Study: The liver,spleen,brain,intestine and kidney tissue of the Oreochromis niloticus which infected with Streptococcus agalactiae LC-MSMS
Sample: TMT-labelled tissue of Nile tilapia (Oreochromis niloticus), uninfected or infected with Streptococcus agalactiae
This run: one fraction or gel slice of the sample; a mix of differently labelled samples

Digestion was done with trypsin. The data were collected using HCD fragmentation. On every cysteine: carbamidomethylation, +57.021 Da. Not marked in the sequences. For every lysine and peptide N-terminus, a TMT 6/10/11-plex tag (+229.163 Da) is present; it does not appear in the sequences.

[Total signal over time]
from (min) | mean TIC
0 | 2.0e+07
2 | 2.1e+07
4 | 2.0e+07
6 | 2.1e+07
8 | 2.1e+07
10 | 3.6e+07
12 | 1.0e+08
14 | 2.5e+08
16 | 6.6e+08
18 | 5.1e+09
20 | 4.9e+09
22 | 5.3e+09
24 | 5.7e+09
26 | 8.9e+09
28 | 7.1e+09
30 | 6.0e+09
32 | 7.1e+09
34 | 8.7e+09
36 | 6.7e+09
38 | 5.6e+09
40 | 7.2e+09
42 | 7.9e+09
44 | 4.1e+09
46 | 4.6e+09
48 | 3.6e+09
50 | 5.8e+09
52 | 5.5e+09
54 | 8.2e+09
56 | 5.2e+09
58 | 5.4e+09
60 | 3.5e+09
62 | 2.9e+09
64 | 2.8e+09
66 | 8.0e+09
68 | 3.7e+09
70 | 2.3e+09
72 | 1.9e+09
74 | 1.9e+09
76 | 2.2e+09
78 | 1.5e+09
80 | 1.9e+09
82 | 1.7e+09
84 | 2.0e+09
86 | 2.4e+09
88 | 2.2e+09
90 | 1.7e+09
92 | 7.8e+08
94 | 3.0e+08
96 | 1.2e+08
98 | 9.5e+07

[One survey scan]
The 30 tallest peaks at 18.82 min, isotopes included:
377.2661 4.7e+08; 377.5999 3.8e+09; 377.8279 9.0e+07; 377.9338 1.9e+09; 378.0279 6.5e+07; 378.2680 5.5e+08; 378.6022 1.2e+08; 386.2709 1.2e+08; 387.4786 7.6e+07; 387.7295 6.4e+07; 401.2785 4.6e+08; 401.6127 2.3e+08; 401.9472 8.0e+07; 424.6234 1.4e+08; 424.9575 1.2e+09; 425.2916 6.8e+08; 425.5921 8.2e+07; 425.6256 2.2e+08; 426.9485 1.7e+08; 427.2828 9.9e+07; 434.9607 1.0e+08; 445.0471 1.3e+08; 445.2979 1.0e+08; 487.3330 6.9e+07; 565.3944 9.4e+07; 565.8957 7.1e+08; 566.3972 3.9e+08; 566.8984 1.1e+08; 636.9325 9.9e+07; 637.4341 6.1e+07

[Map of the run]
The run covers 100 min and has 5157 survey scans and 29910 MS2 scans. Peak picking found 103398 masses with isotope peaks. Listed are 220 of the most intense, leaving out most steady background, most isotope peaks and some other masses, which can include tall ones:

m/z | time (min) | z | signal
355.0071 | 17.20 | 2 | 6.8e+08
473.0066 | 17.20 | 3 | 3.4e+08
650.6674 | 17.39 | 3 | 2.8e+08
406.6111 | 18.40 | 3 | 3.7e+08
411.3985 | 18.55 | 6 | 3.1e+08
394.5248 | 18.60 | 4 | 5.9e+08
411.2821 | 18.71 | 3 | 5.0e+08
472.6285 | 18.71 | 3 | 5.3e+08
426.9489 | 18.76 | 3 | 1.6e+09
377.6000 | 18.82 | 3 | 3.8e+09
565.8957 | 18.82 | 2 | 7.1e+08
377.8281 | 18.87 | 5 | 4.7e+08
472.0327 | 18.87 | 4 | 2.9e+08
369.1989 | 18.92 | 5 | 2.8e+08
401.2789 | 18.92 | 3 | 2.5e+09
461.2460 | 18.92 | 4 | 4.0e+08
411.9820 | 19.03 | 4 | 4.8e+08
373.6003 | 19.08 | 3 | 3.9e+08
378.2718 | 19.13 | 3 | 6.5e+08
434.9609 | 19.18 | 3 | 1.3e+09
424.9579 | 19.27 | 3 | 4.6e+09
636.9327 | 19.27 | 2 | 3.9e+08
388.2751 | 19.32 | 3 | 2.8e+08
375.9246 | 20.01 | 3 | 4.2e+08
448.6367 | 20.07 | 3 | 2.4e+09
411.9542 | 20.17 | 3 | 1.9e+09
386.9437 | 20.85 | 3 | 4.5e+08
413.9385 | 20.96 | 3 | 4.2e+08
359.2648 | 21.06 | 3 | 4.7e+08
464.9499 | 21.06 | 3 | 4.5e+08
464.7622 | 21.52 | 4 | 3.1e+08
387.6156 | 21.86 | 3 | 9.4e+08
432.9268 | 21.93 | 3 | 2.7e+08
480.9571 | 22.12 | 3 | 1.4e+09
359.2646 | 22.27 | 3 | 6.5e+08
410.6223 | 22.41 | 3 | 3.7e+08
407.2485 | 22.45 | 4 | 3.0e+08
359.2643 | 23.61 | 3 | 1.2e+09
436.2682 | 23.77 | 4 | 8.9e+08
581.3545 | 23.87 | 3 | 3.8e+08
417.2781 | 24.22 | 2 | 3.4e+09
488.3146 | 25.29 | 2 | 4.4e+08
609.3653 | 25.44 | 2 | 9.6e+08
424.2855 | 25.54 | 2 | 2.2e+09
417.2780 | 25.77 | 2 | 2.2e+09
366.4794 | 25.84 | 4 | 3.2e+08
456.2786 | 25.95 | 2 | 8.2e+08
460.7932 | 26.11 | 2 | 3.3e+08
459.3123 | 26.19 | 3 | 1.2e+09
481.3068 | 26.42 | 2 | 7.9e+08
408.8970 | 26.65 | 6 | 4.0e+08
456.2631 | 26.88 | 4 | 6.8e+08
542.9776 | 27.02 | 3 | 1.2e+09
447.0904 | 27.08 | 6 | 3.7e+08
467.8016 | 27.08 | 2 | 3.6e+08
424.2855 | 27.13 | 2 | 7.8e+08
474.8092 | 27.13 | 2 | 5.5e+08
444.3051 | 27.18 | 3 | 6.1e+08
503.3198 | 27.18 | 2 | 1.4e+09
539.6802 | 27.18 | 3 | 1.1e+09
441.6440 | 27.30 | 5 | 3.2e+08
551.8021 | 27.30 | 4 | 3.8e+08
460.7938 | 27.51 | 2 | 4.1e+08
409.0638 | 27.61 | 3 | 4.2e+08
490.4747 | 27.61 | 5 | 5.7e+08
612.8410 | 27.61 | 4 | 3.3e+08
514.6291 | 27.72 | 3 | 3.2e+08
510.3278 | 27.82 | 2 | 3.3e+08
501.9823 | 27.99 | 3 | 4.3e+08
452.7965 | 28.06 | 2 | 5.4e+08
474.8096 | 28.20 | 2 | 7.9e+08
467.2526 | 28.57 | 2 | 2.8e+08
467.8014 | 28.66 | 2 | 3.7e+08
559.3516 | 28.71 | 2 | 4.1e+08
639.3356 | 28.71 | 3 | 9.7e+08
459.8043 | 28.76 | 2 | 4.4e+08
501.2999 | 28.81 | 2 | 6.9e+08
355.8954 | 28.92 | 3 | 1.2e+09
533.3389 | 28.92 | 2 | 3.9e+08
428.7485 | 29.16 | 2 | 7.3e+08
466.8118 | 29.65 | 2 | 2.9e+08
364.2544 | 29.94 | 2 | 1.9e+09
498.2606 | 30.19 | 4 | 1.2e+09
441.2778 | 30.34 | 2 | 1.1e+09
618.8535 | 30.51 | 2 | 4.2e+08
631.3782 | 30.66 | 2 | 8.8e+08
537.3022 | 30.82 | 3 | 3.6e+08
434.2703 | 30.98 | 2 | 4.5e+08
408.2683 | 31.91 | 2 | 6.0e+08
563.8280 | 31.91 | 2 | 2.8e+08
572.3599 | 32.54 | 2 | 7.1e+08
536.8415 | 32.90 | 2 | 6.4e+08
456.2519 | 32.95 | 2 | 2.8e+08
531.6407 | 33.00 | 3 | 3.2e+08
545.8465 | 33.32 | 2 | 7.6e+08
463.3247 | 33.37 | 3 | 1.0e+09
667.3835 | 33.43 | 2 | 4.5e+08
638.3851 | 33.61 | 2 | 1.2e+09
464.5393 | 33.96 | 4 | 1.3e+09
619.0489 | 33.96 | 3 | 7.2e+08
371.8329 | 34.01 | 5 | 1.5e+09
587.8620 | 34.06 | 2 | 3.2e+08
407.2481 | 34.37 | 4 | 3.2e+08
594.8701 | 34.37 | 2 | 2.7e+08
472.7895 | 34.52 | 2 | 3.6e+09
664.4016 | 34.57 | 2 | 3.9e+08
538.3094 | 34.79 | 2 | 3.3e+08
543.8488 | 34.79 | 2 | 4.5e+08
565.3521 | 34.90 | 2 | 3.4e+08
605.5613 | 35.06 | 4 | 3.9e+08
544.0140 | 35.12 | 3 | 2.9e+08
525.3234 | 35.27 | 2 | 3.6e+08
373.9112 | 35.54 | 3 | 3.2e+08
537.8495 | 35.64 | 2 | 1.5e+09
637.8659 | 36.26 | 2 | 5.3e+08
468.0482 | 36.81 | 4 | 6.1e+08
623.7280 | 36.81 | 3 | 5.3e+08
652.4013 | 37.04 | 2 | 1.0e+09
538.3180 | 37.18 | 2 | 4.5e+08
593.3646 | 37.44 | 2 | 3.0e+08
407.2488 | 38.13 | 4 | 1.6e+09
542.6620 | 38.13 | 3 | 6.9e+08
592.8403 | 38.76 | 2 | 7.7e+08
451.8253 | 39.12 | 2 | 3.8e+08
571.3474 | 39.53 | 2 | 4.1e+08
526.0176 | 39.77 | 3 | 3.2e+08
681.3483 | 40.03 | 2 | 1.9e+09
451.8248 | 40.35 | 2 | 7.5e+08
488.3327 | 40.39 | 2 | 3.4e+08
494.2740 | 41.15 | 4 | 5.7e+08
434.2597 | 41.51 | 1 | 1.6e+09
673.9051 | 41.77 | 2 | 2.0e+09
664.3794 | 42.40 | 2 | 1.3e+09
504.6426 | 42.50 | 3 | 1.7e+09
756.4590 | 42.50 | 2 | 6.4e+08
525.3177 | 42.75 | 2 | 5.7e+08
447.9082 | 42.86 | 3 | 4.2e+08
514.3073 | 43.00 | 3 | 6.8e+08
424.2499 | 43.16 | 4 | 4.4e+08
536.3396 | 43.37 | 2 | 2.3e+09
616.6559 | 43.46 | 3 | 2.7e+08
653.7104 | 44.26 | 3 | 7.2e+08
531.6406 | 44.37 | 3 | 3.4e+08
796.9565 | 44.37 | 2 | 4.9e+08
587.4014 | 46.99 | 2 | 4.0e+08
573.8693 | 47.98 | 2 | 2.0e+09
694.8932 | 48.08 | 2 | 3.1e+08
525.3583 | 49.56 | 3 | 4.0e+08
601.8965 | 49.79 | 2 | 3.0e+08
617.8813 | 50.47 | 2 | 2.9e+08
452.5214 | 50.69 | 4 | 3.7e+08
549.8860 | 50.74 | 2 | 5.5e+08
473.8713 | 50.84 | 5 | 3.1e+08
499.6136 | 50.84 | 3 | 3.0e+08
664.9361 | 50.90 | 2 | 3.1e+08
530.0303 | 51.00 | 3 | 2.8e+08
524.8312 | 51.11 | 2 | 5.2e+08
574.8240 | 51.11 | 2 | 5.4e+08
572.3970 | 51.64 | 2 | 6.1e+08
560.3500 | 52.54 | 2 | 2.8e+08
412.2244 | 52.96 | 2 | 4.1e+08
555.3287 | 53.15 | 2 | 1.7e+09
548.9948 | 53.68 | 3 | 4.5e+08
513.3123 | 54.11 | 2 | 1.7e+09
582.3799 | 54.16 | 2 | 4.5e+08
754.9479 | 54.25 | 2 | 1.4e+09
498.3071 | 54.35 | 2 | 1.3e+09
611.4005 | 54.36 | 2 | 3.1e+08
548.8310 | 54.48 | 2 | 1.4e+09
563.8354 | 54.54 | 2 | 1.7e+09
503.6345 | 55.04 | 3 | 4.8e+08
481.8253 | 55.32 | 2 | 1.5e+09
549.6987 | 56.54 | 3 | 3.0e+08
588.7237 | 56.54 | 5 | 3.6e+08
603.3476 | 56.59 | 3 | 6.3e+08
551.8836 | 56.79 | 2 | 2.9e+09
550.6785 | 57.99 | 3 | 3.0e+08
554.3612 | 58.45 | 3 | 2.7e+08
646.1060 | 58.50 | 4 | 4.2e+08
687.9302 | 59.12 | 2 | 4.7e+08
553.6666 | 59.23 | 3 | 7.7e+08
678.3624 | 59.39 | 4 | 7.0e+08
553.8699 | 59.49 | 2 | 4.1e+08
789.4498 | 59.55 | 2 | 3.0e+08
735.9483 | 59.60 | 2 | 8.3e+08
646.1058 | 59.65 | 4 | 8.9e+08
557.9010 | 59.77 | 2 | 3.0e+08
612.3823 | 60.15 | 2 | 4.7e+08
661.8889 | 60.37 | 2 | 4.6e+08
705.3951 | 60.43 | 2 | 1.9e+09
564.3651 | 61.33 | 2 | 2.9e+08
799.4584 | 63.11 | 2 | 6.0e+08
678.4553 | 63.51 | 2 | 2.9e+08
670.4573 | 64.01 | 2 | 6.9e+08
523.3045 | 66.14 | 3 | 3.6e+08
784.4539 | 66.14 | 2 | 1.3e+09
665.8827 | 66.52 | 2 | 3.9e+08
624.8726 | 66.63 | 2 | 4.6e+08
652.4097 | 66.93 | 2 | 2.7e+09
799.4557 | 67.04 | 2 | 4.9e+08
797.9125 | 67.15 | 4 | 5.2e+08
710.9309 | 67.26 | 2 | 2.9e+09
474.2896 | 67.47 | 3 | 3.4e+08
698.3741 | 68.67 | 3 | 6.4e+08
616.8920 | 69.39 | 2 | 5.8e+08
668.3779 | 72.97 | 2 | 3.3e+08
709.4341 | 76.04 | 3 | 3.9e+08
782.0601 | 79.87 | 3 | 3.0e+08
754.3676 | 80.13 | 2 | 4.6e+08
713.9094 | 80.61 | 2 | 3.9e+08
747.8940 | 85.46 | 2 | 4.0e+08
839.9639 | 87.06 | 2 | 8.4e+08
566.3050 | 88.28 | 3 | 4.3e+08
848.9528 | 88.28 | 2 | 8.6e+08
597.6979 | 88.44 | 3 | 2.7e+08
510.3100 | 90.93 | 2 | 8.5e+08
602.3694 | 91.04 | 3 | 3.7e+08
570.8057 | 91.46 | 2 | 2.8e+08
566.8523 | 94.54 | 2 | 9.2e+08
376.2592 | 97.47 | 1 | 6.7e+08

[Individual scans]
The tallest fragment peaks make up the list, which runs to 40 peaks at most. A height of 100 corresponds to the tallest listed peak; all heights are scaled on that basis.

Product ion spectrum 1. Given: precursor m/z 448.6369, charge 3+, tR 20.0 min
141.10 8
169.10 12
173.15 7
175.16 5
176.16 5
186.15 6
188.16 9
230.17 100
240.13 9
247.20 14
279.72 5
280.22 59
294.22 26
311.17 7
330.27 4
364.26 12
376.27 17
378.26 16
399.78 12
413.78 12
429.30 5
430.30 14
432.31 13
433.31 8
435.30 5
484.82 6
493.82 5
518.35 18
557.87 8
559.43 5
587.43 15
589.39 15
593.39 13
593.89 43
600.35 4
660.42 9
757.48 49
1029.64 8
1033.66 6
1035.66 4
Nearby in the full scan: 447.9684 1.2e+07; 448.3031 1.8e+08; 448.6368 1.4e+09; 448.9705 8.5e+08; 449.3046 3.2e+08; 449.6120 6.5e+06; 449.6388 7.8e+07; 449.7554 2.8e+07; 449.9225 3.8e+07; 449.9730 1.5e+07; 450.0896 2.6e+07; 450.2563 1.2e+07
Candidate: KPAAAAK
Reliability: 0.99
Identified fragments: 376.27 y1 +K | 518.35 y3 +AA | 589.39 y4 +A | 660.42 y5 +A | 757.48 y6 +P | 587.43 b1 +K | 294.22 b1^2 | 378.26 b3^2 +PA | 413.78 b4^2 +A | 484.82 b6^2 +AA | 429.30 y2-H2O | 559.43 a1 | 240.13 int PAA | 311.17 int PAAA | 230.17 intact tag

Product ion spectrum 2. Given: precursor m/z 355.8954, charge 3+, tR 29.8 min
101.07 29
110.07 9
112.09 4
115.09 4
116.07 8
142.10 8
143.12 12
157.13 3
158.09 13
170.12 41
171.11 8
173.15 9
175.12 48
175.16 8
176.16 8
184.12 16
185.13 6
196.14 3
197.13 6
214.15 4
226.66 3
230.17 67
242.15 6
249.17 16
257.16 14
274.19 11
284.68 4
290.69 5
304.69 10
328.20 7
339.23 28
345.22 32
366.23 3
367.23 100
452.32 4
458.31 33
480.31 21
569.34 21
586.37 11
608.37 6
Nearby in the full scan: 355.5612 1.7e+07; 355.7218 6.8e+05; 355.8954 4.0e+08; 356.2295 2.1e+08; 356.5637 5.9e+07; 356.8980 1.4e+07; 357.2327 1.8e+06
Candidate: HLQLAVR
Reliability: 0.99
Identified fragments: 175.12 y1 +R | 274.19 y2 +V | 345.22 y3 +A | 458.31 y4 +L | 586.37 y5 +Q | 367.23 b1 +H | 184.12 b1^2 | 480.31 b2 +L | 608.37 b3 +Q | 304.69 b3^2 | 158.09 y1-NH3 | 257.16 y2-NH3 | 328.20 y3-NH3 | 569.34 y5-NH3 | 339.23 a1 | 452.32 a2 | 143.12 int AV-CO | 157.13 int LA-CO | 171.11 int AV | 185.13 int LA | 214.15 int LQ-CO | 242.15 int LQ | 101.07 imm(Q) | 110.07 imm(H) | 112.09 imm(R-NH3) | 230.17 intact tag

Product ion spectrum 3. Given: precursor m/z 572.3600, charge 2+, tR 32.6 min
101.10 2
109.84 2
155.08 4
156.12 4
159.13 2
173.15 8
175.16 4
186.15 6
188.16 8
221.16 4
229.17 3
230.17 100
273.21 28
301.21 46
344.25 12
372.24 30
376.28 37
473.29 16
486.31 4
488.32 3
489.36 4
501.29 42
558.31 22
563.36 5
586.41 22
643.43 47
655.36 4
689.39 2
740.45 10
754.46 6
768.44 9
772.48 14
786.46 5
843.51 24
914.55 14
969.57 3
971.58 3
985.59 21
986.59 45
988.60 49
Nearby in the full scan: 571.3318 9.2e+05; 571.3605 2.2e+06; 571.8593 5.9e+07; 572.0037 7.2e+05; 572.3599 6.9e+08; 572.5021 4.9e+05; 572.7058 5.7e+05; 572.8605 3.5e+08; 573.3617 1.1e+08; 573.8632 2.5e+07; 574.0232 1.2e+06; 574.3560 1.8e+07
Candidate: AAEGPLK
Reliability: 0.99
Identified fragments: 376.28 y1 +K | 489.36 y2 +L | 586.41 y3 +P | 643.43 y4 +G | 772.48 y5 +E | 843.51 y6 +A | 301.21 b1 +A | 372.24 b2 +A | 501.29 b3 +E | 558.31 b4 +G | 655.36 b5 +P | 768.44 b6 +L | 754.46 y5-H2O | 273.21 a1 | 344.25 a2 | 473.29 a3 | 740.45 a6 | 563.36 prec-H2O^2 | 155.08 int GP | 230.17 intact tag

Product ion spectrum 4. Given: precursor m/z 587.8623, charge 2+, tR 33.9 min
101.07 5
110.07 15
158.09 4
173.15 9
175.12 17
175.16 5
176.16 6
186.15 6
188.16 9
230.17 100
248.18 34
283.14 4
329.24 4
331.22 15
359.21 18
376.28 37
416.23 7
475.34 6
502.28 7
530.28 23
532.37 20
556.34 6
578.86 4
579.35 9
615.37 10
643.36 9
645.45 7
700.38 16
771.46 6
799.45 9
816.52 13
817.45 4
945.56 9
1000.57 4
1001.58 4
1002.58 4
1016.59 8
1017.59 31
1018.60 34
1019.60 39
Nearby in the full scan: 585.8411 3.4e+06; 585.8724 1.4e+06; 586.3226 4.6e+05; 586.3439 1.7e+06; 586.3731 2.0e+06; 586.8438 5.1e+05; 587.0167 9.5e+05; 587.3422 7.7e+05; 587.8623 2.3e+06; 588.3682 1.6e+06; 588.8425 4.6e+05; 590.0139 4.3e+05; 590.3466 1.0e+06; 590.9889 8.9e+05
Candidate: EGNLGVK
Reliability: 0.99
Identified fragments: 376.28 y1 +K | 475.34 y2 +V | 532.37 y3 +G | 645.45 y4 +L | 816.52 y6 +GN | 359.21 b1 +E | 416.23 b2 +G | 530.28 b3 +N | 643.36 b4 +L | 700.38 b5 +G | 799.45 b6 +V | 331.22 a1 | 502.28 a3 | 615.37 a4 | 771.46 a6 | 578.86 prec-H2O^2 | 579.35 prec-NH3^2 | 230.17 intact tag

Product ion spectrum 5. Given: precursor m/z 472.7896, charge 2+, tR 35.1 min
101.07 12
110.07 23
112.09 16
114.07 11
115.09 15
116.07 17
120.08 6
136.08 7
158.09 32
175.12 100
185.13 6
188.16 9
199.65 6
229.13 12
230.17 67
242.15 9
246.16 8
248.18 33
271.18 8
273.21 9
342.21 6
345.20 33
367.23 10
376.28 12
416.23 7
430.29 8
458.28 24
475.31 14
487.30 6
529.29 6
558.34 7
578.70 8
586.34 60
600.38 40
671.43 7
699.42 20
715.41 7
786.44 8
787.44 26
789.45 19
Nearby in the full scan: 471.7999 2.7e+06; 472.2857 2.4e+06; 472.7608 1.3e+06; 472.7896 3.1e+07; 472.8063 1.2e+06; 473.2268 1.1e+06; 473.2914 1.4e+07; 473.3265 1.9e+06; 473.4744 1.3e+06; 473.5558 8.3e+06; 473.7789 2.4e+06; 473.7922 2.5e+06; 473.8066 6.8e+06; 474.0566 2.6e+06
Candidate: DIGAIAR
Reliability: 0.99
Identified fragments: 175.12 y1 +R | 246.16 y2 +A | 487.30 y5 +GAI | 600.38 y6 +I | 345.20 b1 +D | 458.28 b2 +I | 586.34 b4 +GA | 699.42 b5 +I | 158.09 y1-NH3 | 229.13 y2-NH3 | 342.21 y3-NH3 | 558.34 a4 | 671.43 a5 | 185.13 int AI | 242.15 int IGA | 112.09 imm(R-NH3) | 230.17 intact tag

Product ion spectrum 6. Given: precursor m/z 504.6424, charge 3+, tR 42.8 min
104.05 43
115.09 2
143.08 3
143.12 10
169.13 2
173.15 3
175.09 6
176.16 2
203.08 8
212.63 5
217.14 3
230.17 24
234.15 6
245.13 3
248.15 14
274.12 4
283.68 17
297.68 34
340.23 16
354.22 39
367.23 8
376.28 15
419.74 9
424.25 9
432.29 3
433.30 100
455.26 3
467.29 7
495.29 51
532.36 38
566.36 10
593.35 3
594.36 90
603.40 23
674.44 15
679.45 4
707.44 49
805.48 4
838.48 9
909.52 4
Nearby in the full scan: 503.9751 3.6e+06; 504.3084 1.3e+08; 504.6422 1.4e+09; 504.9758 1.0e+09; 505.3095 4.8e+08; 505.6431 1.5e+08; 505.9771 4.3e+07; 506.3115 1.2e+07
Candidate: HGAVIMAAVGK
Reliability: 0.99
Identified fragments: 376.28 y1 +K | 433.30 y2 +G | 532.36 y3 +V | 603.40 y4 +A | 674.44 y5 +A | 805.48 y6 +M | 367.23 b1 +H | 424.25 b2 +G | 212.63 b2^2 | 495.29 b3 +A | 248.15 b3^2 | 594.36 b4 +V | 297.68 b4^2 | 707.44 b5 +I | 354.22 b5^2 | 838.48 b6 +M | 419.74 b6^2 | 909.52 b7 +A | 455.26 b7^2 | 467.29 a3 | 566.36 a4 | 679.45 a5 | 115.09 int AA-CO | 143.08 int AA | 175.09 int MA-CO | 203.08 int MA | 217.14 int IM-CO | 245.13 int IM | 274.12 int MAA | 104.05 imm(M) | 230.17 intact tag

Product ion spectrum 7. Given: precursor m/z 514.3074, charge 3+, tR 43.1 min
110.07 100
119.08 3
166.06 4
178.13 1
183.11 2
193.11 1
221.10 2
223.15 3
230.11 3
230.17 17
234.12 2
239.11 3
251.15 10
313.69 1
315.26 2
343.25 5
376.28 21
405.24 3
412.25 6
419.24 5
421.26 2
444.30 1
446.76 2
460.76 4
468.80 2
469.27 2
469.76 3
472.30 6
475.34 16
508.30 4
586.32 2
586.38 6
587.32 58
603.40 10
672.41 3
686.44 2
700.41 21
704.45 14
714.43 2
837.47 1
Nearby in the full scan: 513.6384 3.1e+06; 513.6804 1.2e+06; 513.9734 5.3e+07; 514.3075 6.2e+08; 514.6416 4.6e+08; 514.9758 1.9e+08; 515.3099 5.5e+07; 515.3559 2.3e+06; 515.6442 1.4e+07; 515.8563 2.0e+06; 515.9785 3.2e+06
Candidate: LEDLHTQVK
Reliability: 0.99
Identified fragments: 376.28 y1 +K | 475.34 y2 +V | 603.40 y3 +Q | 704.45 y4 +T | 421.26 y5^2 +H | 343.25 b1 +L | 472.30 b2 +E | 587.32 b3 +D | 700.41 b4 +L | 837.47 b5 +H | 419.24 b5^2 | 469.76 b6^2 +T | 586.38 y3-NH3 | 686.44 y4-H2O | 412.25 y5-H2O^2 | 468.80 y6-H2O^2 | 460.76 b6-H2O^2 | 315.26 a1 | 444.30 a2 | 672.41 a4 | 508.30 prec-H2O^3 | 221.10 int HT-H2O | 223.15 int LH-CO | 230.11 int TQ | 239.11 int HT | 251.15 int LH | 110.07 imm(H) | 230.17 intact tag

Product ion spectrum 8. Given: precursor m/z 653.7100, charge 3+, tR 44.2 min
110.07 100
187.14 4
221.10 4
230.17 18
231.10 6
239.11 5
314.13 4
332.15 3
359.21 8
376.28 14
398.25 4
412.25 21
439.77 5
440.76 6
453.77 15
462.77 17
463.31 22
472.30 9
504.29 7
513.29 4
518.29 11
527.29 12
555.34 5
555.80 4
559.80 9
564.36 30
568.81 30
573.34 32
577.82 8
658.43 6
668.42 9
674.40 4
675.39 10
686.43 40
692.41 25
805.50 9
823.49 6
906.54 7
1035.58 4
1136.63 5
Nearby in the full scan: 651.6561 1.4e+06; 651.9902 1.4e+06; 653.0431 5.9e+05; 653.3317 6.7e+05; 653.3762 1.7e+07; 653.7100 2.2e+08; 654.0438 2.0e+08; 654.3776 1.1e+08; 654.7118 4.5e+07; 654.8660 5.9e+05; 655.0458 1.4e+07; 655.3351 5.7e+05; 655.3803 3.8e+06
Candidate: EITIHTETIQTSK
Reliability: 0.99
Identified fragments: 376.28 y1 +K | 463.31 y2 +S | 564.36 y3 +T | 692.41 y4 +Q | 805.50 y5 +I | 906.54 y6 +T | 1035.58 y7 +E | 1136.63 y8 +T | 359.21 b1 +E | 472.30 b2 +I | 573.34 b3 +T | 686.43 b4 +I | 823.49 b5 +H | 412.25 b5^2 | 462.77 b6^2 +T | 527.29 b7^2 +E | 577.82 b8^2 +T | 674.40 y4-H2O | 675.39 y4-NH3 | 555.34 b3-H2O | 668.42 b4-H2O | 453.77 b6-H2O^2 | 518.29 b7-H2O^2 | 658.43 a4 | 221.10 int HT-H2O | 231.10 int TE | 239.11 int HT | 314.13 int TET-H2O | 332.15 int TET | 110.07 imm(H) | 230.17 intact tag

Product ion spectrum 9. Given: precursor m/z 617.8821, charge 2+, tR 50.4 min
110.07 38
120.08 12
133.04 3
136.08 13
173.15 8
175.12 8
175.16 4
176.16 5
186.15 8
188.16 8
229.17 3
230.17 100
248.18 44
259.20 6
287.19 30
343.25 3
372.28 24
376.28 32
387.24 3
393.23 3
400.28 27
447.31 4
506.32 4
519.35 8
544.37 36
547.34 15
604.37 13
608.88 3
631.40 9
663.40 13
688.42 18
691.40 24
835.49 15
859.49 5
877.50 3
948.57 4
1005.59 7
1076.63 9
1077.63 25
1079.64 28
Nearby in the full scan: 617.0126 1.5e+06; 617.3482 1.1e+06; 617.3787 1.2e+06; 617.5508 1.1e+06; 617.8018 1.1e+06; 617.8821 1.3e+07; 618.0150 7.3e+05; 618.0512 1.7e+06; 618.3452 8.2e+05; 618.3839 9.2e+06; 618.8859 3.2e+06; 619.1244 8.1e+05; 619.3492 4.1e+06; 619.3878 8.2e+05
Candidate: GLFGSPAK
Reliability: 0.99
Identified fragments: 376.28 y1 +K | 447.31 y2 +A | 544.37 y3 +P | 631.40 y4 +S | 688.42 y5 +G | 835.49 y6 +F | 948.57 y7 +L | 287.19 b1 +G | 400.28 b2 +L | 547.34 b3 +F | 604.37 b4 +G | 691.40 b5 +S | 859.49 b7 +PA | 259.20 a1 | 372.28 a2 | 519.35 a3 | 663.40 a5 | 608.88 prec-H2O^2 | 120.08 imm(F) | 230.17 intact tag

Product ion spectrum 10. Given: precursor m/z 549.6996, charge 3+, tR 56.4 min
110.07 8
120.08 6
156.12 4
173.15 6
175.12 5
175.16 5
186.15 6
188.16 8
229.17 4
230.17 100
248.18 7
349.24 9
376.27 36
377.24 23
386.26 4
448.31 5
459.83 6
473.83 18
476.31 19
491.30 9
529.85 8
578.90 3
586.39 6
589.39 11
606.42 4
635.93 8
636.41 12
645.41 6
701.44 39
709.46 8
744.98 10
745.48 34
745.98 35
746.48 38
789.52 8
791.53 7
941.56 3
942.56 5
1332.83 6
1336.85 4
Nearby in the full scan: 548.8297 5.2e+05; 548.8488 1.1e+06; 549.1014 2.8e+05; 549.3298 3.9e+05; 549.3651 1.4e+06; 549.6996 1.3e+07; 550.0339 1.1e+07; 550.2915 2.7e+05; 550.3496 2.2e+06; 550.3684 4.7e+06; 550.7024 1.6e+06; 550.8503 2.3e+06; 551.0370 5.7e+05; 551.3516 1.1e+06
Candidate: FVIKPIDK
Reliability: 0.99
Identified fragments: 376.27 y1 +K | 491.30 y2 +D | 701.44 y4 +PI | 529.85 y5^2 +K | 586.39 y6^2 +I | 635.93 y7^2 +V | 377.24 b1 +F | 476.31 b2 +V | 589.39 b3 +I | 473.83 b4^2 +K | 578.90 b6^2 +PI | 636.41 b7^2 +D | 349.24 a1 | 448.31 a2 | 120.08 imm(F) | 230.17 intact tag

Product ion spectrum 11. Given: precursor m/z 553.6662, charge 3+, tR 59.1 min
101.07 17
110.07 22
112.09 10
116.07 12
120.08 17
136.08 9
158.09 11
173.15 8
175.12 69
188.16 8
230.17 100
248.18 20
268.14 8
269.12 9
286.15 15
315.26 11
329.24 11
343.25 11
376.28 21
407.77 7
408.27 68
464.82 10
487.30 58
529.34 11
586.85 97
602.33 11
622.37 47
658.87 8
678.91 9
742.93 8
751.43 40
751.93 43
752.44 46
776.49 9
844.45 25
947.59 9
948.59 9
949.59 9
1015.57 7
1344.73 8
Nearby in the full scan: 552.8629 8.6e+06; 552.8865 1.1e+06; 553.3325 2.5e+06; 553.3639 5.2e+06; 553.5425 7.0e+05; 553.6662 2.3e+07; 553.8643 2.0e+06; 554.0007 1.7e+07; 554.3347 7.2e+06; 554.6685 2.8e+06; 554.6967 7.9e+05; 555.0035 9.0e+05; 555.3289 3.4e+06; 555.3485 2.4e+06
Candidate: IKDLEDALQR
Reliability: 0.99
Identified fragments: 175.12 y1 +R | 487.30 y4 +ALQ | 602.33 y5 +D | 844.45 y7 +LE | 658.87 y9^2 +KD | 343.25 b1 +I | 408.27 b3^2 +KD | 464.82 b4^2 +L | 529.34 b5^2 +E | 586.85 b6^2 +D | 622.37 b7^2 +A | 678.91 b8^2 +L | 158.09 y1-NH3 | 286.15 y2-NH3 | 315.26 a1 | 101.07 imm(Q) | 112.09 imm(R-NH3) | 230.17 intact tag

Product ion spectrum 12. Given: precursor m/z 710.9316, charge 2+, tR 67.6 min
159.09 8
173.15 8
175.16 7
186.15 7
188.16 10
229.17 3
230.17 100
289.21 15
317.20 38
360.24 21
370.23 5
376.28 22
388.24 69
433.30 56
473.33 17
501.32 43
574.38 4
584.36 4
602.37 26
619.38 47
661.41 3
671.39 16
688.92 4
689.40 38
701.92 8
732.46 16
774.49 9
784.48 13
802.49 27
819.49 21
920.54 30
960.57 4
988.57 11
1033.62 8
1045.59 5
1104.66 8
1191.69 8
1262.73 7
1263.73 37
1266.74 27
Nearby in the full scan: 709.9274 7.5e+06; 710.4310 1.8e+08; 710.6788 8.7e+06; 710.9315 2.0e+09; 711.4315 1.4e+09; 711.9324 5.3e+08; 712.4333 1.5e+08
Candidate: SAITSLWGK
Reliability: 0.99
Identified fragments: 376.28 y1 +K | 433.30 y2 +G | 619.38 y3 +W | 732.46 y4 +L | 819.49 y5 +S | 920.54 y6 +T | 1033.62 y7 +I | 1104.66 y8 +A | 317.20 b1 +S | 388.24 b2 +A | 501.32 b3 +I | 602.37 b4 +T | 689.40 b5 +S | 802.49 b6 +L | 988.57 b7 +W | 1045.59 b8 +G | 370.23 b2-H2O | 584.36 b4-H2O | 671.39 b5-H2O | 784.48 b6-H2O | 289.21 a1 | 360.24 a2 | 473.33 a3 | 574.38 a4 | 661.41 a5 | 774.49 a6 | 960.57 a7 | 701.92 prec-H2O^2 | 159.09 imm(W) | 230.17 intact tag

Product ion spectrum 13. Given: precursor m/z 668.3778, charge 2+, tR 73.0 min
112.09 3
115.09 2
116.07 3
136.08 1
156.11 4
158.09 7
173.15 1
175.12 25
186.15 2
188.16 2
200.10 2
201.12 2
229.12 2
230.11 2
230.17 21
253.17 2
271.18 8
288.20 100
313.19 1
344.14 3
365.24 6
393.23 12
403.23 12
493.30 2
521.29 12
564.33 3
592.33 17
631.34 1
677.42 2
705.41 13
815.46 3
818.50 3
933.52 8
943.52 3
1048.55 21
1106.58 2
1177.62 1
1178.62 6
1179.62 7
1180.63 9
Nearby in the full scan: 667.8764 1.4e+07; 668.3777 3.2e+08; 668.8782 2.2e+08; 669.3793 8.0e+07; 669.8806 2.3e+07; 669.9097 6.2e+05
Candidate: YQAILDDLR
Reliability: 0.99
Identified fragments: 175.12 y1 +R | 288.20 y2 +L | 403.23 y3 +D | 631.34 y5 +LD | 815.46 y7 +AI | 943.52 y8 +Q | 393.23 b1 +Y | 521.29 b2 +Q | 592.33 b3 +A | 705.41 b4 +I | 818.50 b5 +L | 933.52 b6 +D | 1048.55 b7 +D | 158.09 y1-NH3 | 271.18 y2-NH3 | 365.24 a1 | 493.30 a2 | 564.33 a3 | 677.42 a4 | 200.10 int QA | 201.12 int LD-CO | 229.12 int LD | 313.19 int QAI | 344.14 int LDD | 112.09 imm(R-NH3) | 136.08 imm(Y) | 230.17 intact tag

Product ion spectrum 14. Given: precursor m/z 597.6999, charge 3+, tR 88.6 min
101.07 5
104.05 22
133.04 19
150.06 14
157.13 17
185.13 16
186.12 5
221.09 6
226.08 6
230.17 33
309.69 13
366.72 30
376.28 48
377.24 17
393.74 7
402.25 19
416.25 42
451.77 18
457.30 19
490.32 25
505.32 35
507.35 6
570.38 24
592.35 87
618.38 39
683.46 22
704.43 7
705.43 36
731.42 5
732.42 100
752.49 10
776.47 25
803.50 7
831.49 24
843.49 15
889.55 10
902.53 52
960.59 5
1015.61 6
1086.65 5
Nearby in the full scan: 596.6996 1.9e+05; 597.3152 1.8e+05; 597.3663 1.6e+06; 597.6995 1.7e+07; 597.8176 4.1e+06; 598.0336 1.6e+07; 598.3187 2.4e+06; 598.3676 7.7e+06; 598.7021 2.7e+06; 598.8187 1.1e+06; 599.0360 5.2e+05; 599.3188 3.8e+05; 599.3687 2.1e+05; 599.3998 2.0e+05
Candidate: FLQNVALALSEK
Reliability: 0.99
Identified fragments: 376.28 y1 +K | 505.32 y2 +E | 592.35 y3 +S | 705.43 y4 +L | 776.47 y5 +A | 889.55 y6 +L | 960.59 y7 +A | 377.24 b1 +F | 490.32 b2 +L | 618.38 b3 +Q | 732.42 b4 +N | 831.49 b5 +V | 902.53 b6 +A | 1015.61 b7 +L | 1086.65 b8 +A | 704.43 a4 | 803.50 a5 | 157.13 int AL-CO | 185.13 int AL | 101.07 imm(Q) | 230.17 intact tag

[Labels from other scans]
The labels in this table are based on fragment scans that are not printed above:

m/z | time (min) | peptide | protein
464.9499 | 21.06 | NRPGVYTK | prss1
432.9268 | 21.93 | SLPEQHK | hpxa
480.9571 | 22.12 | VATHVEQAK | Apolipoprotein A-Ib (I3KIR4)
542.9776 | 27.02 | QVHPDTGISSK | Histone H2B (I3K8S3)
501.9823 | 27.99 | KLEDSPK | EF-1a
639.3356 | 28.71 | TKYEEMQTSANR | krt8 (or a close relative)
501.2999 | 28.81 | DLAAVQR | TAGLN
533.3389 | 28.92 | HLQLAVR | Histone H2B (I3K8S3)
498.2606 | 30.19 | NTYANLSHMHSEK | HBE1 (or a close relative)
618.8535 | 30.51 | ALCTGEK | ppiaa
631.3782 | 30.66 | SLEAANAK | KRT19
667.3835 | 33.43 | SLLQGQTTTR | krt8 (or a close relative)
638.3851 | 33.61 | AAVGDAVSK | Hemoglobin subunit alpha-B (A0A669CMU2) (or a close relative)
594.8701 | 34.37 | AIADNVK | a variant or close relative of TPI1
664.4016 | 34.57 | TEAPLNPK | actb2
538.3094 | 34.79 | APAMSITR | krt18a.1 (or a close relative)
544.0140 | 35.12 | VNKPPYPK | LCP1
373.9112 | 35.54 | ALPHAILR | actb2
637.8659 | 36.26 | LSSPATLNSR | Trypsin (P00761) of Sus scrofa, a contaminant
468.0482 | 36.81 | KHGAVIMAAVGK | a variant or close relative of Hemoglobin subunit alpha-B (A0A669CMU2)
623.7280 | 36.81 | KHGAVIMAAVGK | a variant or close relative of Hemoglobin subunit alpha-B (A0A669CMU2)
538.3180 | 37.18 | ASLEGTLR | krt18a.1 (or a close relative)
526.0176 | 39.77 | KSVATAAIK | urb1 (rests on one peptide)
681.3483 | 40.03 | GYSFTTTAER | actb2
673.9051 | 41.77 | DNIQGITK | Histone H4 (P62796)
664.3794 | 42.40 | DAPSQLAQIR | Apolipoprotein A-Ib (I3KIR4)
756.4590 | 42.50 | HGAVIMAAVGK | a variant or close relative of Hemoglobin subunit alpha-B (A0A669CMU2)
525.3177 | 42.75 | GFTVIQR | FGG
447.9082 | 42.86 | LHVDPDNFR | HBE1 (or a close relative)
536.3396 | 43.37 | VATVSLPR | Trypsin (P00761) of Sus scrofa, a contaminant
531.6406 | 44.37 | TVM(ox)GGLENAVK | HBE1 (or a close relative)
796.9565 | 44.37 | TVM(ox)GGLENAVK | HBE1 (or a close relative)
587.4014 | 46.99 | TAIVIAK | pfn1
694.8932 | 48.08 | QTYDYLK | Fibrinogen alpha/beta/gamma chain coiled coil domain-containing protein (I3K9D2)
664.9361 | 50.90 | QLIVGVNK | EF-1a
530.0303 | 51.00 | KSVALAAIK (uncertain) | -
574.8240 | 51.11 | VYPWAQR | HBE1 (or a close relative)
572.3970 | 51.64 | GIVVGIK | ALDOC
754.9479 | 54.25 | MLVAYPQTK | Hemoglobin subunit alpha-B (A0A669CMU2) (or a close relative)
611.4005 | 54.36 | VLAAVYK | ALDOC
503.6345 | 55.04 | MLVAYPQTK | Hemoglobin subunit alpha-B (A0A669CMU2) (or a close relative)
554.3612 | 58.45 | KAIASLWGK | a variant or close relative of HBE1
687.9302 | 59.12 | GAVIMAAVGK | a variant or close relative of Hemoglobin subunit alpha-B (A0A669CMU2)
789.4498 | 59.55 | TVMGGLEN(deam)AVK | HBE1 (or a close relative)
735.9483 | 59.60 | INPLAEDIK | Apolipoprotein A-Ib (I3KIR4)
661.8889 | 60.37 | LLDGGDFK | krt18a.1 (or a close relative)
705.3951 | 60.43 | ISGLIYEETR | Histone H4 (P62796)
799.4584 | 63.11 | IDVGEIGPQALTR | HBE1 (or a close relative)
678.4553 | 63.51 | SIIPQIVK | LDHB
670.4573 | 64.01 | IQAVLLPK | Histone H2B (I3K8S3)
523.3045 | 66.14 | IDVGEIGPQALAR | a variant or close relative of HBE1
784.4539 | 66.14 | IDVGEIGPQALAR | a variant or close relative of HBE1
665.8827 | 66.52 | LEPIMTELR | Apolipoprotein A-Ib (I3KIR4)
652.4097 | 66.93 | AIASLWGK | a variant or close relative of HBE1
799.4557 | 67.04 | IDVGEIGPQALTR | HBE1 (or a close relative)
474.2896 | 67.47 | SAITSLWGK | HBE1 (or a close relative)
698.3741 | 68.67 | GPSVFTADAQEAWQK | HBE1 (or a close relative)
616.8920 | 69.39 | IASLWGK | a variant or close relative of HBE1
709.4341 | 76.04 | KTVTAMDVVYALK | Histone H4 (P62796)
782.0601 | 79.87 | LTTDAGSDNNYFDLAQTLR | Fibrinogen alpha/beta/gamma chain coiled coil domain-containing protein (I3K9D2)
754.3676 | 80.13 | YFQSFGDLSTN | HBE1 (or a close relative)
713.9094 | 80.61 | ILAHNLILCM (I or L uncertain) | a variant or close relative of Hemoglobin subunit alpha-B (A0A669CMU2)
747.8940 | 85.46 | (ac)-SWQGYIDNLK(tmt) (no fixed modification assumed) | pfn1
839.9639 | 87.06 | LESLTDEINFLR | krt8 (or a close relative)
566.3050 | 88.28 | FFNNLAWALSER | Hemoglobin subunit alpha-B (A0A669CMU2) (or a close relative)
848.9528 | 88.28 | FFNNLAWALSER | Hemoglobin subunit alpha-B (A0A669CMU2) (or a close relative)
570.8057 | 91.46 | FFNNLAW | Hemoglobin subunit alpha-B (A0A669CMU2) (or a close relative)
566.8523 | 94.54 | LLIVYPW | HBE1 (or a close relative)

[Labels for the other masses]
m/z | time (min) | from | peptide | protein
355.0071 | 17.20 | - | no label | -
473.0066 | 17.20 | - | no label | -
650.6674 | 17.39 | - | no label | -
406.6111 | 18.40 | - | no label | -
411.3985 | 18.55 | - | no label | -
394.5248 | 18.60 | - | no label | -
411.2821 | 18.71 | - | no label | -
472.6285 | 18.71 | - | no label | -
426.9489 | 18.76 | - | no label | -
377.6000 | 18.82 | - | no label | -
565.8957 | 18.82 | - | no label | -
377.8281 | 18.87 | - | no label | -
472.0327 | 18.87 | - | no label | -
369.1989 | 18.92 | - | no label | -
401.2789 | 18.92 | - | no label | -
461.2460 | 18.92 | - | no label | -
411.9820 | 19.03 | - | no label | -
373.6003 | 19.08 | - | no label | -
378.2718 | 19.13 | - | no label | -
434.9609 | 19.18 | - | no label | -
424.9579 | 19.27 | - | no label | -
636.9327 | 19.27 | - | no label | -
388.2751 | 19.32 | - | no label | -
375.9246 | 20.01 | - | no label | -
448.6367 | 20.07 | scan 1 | KPAAAAK | Histone H1 (A0A669EYI2)
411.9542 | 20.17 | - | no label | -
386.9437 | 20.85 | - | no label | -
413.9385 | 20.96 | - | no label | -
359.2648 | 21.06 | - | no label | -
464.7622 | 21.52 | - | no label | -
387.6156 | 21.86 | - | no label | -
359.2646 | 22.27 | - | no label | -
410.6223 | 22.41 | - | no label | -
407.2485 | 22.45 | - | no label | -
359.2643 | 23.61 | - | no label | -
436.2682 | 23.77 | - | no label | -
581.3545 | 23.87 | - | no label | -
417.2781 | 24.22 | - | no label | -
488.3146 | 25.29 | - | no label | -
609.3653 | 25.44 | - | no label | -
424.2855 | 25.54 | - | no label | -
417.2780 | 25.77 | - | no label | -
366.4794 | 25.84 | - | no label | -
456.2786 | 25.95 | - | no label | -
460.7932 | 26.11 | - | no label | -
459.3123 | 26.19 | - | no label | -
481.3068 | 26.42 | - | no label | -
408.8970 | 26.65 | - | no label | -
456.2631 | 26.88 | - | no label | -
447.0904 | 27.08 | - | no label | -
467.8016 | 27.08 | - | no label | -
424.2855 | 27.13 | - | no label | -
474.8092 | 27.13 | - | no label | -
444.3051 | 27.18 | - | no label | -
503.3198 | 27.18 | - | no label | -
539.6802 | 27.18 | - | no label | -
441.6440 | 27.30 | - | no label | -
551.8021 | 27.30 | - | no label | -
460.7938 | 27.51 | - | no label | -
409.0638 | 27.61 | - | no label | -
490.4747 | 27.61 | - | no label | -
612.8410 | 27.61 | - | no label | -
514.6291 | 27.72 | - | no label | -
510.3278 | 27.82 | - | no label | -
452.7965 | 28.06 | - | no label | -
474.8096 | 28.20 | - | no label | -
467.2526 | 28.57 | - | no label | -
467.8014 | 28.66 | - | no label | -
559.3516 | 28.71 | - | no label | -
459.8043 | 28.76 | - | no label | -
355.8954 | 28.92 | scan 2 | HLQLAVR | Histone H2B (I3K8S3)
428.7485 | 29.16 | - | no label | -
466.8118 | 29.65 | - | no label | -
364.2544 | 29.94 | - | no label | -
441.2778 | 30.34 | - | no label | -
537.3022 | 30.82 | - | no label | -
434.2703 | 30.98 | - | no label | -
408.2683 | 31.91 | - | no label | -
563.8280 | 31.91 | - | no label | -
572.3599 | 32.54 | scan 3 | AAEGPLK | GAPDHS
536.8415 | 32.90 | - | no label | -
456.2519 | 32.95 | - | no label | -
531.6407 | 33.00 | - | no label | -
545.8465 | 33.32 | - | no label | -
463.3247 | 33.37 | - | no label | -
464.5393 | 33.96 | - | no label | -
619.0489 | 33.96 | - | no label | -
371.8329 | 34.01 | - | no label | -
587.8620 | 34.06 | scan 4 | EGNLGVK | protein-glutamine gamma-glutamyltransferase (A0A669DW50)
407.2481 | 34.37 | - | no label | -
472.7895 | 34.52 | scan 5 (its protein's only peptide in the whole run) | DIGAIAR | DPYSL5 (rests on one peptide)
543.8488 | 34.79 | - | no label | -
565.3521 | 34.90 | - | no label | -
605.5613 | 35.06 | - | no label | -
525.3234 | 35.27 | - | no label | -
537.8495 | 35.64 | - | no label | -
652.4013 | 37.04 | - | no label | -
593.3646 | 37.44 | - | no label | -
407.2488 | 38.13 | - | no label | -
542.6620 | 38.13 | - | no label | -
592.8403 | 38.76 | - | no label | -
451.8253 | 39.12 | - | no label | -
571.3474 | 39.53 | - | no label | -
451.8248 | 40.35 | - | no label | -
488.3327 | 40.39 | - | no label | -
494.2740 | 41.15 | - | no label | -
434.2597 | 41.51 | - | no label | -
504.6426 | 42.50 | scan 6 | HGAVIMAAVGK | a variant or close relative of Hemoglobin subunit alpha-B (A0A669CMU2)
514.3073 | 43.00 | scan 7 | LEDLHTQVK | Apolipoprotein A-Ib (I3KIR4)
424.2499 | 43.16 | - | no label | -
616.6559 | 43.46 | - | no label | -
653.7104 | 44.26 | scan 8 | EITIHTETIQTSK | KRT19
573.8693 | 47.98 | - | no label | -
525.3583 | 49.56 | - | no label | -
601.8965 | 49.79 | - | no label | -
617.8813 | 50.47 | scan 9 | GLFGSPAK | mpx
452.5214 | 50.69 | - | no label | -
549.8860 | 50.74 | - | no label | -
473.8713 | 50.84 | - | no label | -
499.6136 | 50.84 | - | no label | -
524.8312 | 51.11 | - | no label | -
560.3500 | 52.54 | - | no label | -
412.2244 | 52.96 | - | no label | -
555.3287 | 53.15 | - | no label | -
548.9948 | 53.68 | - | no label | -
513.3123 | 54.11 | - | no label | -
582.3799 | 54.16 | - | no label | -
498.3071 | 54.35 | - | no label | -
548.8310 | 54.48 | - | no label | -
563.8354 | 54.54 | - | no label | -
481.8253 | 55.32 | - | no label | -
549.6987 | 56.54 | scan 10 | FVIKPIDK | MSN
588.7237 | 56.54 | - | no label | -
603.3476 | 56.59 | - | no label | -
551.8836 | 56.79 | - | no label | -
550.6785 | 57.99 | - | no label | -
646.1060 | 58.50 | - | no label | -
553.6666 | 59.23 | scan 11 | IKDLEDALQR | krt8 (or a close relative)
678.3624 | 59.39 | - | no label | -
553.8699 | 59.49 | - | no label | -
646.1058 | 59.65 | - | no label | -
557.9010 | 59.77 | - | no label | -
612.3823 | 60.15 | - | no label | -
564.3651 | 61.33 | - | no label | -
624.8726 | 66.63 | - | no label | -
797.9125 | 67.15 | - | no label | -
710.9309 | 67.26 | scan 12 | SAITSLWGK | HBE1 (or a close relative)
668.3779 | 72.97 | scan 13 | YQAILDDLR | krt18a.1 (or a close relative)
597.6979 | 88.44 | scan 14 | FLQNVALALSEK | Hemoglobin subunit alpha-B (A0A669CYL7) (or a close relative)
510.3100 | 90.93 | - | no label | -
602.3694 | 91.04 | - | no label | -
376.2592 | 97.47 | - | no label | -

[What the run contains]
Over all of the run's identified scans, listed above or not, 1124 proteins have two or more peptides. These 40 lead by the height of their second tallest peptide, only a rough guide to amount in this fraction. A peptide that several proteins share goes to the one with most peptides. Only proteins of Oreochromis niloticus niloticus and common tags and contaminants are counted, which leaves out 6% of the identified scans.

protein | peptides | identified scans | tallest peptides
Hemoglobin subunit epsilon 1 (HBE1, A0A669DNM1) | 47 | 264 | 2.9e+09 2.7e+09 1.3e+09
Histone H4 (P62796) | 10 | 41 | 2.0e+09 1.9e+09 3.9e+08
Hemoglobin subunit alpha-B (LOC109201896, A0A669CMU2) | 37 | 238 | 1.7e+09 1.4e+09 1.2e+09
Apolipoprotein A-Ib (LOC100708634, I3KIR4) | 16 | 42 | 1.4e+09 1.3e+09 8.3e+08
Histone H2B (I3K8S3) | 19 | 94 | 1.2e+09 1.2e+09 6.9e+08
Keratin 8 (krt8, I3JRI8) | 27 | 79 | 9.7e+08 8.4e+08 7.7e+08
Si:ch211-156l18.7 (KRT19, A0A669C559) | 13 | 34 | 8.8e+08 7.2e+08 2.1e+08
Trypsin (P00761, Sus scrofa), a common contaminant | 5 | 17 | 2.3e+09 5.3e+08 1.7e+07
Keratin 18a, tandem duplicate 1 (krt18a.1, I3JRH6) | 20 | 39 | 4.6e+08 4.5e+08 3.3e+08
Tyrosine 3-monooxygenase/tryptophan 5-monooxygenase activation protein, beta polypeptide a (YWHAB, A0A669C4V7) | 12 | 29 | 6.2e+08 4.5e+08 4.9e+07
Profilin (pfn1, A0A669DI28) | 7 | 35 | 4.0e+08 4.0e+08 1.4e+08
Actin, beta 2 (actb2, A0A669D472) | 45 | 102 | 1.9e+09 3.9e+08 3.2e+08
Fructose-bisphosphate aldolase (ALDOC, A0A669BD16) | 13 | 34 | 6.1e+08 3.1e+08 9.4e+07
Elongation factor 1-alpha (EF-1a, Q8UW60) | 12 | 28 | 4.3e+08 3.1e+08 2.5e+08
Fibrinogen alpha/beta/gamma chain coiled coil domain-containing protein (I3K9D2) | 12 | 41 | 3.1e+08 3.0e+08 2.0e+08
Glyceraldehyde-3-phosphate dehydrogenase (GAPDHS, A0A669F4W8) | 14 | 37 | 7.1e+08 2.6e+08 2.1e+08
Myosin-9 (MYH9, A0A669EBV6) | 42 | 99 | 3.5e+08 2.5e+08 2.3e+08
Actinin alpha 4 (ACTN4, A0A669F440) | 25 | 48 | 2.5e+08 2.5e+08 1.3e+08
Lymphocyte cytosolic protein 1 (L-plastin) (LCP1, A0A669DPK6) | 30 | 58 | 2.9e+08 2.3e+08 1.7e+08
Tropomyosin 1 (TPM1, A0A669DK15) | 9 | 15 | 2.5e+08 2.3e+08 2.2e+08
Si:ch211-103n10.5 (A0A669DER9) | 3 | 9 | 2.1e+08 2.1e+08 1.2e+07
Filamin A (flna, I3KN85) | 43 | 89 | 2.1e+08 2.0e+08 1.6e+08
Beta-enolase (ENO3, A0A669C1U1) | 14 | 41 | 1.9e+08 1.9e+08 8.2e+07
Fibrinogen gamma chain (FGG, I3JVB3) | 21 | 58 | 5.7e+08 1.8e+08 1.1e+08
protein-glutamine gamma-glutamyltransferase (LOC100534558, A0A669DW50) | 24 | 46 | 3.2e+08 1.8e+08 1.6e+08
Triosephosphate isomerase (TPI1, A0A669F7U7) | 17 | 34 | 2.7e+08 1.8e+08 1.7e+08
Rho GDP-dissociation inhibitor 1 (ARHGDIA, A0A669ESU4) | 6 | 18 | 2.2e+08 1.8e+08 3.1e+07
Hemopexin (hpxa, A0A669C9W7) | 9 | 21 | 2.7e+08 1.7e+08 1.2e+08
Transgelin (TAGLN, I3KIQ6) | 12 | 33 | 6.9e+08 1.6e+08 1.5e+08
phosphopyruvate hydratase (ENO1, A0A669E8K2) | 10 | 24 | 2.0e+08 1.5e+08 5.3e+07
Transgelin (TAGLN, A0A669BAB9) | 5 | 9 | 1.9e+08 1.5e+08 1.4e+07
Myeloid-specific peroxidase (mpx, I3J6I9) | 20 | 33 | 2.9e+08 1.4e+08 7.8e+07
Moesin a (MSN, A0A669F777) | 18 | 29 | 3.0e+08 1.4e+08 1.3e+08
ADP/ATP translocase (SLC25A5, I3J3U8) | 13 | 26 | 1.5e+08 1.3e+08 5.9e+07
Histone H1 (A0A669EYI2) | 8 | 21 | 2.4e+09 1.3e+08 1.4e+07
Transketolase (TKTL2, A0A669DGC0) | 13 | 31 | 1.6e+08 1.2e+08 8.5e+07
Cofilin 1 (non-muscle), like (cfl1l, I3JUP2) | 7 | 16 | 1.8e+08 1.2e+08 9.7e+07
Nucleoside diphosphate kinase (LOC100696772, A0A669C4A3) | 2 | 5 | 2.7e+08 1.2e+08
Arachidonate 12-lipoxygenase, 12R-type (LOC100706043, A0A669FCD5) | 20 | 49 | 1.4e+08 1.1e+08 6.4e+07
Core Histone H2A/H2B/H3 domain-containing protein (A0A669BLF9) | 8 | 11 | 1.1e+08 1.1e+08 3.3e+07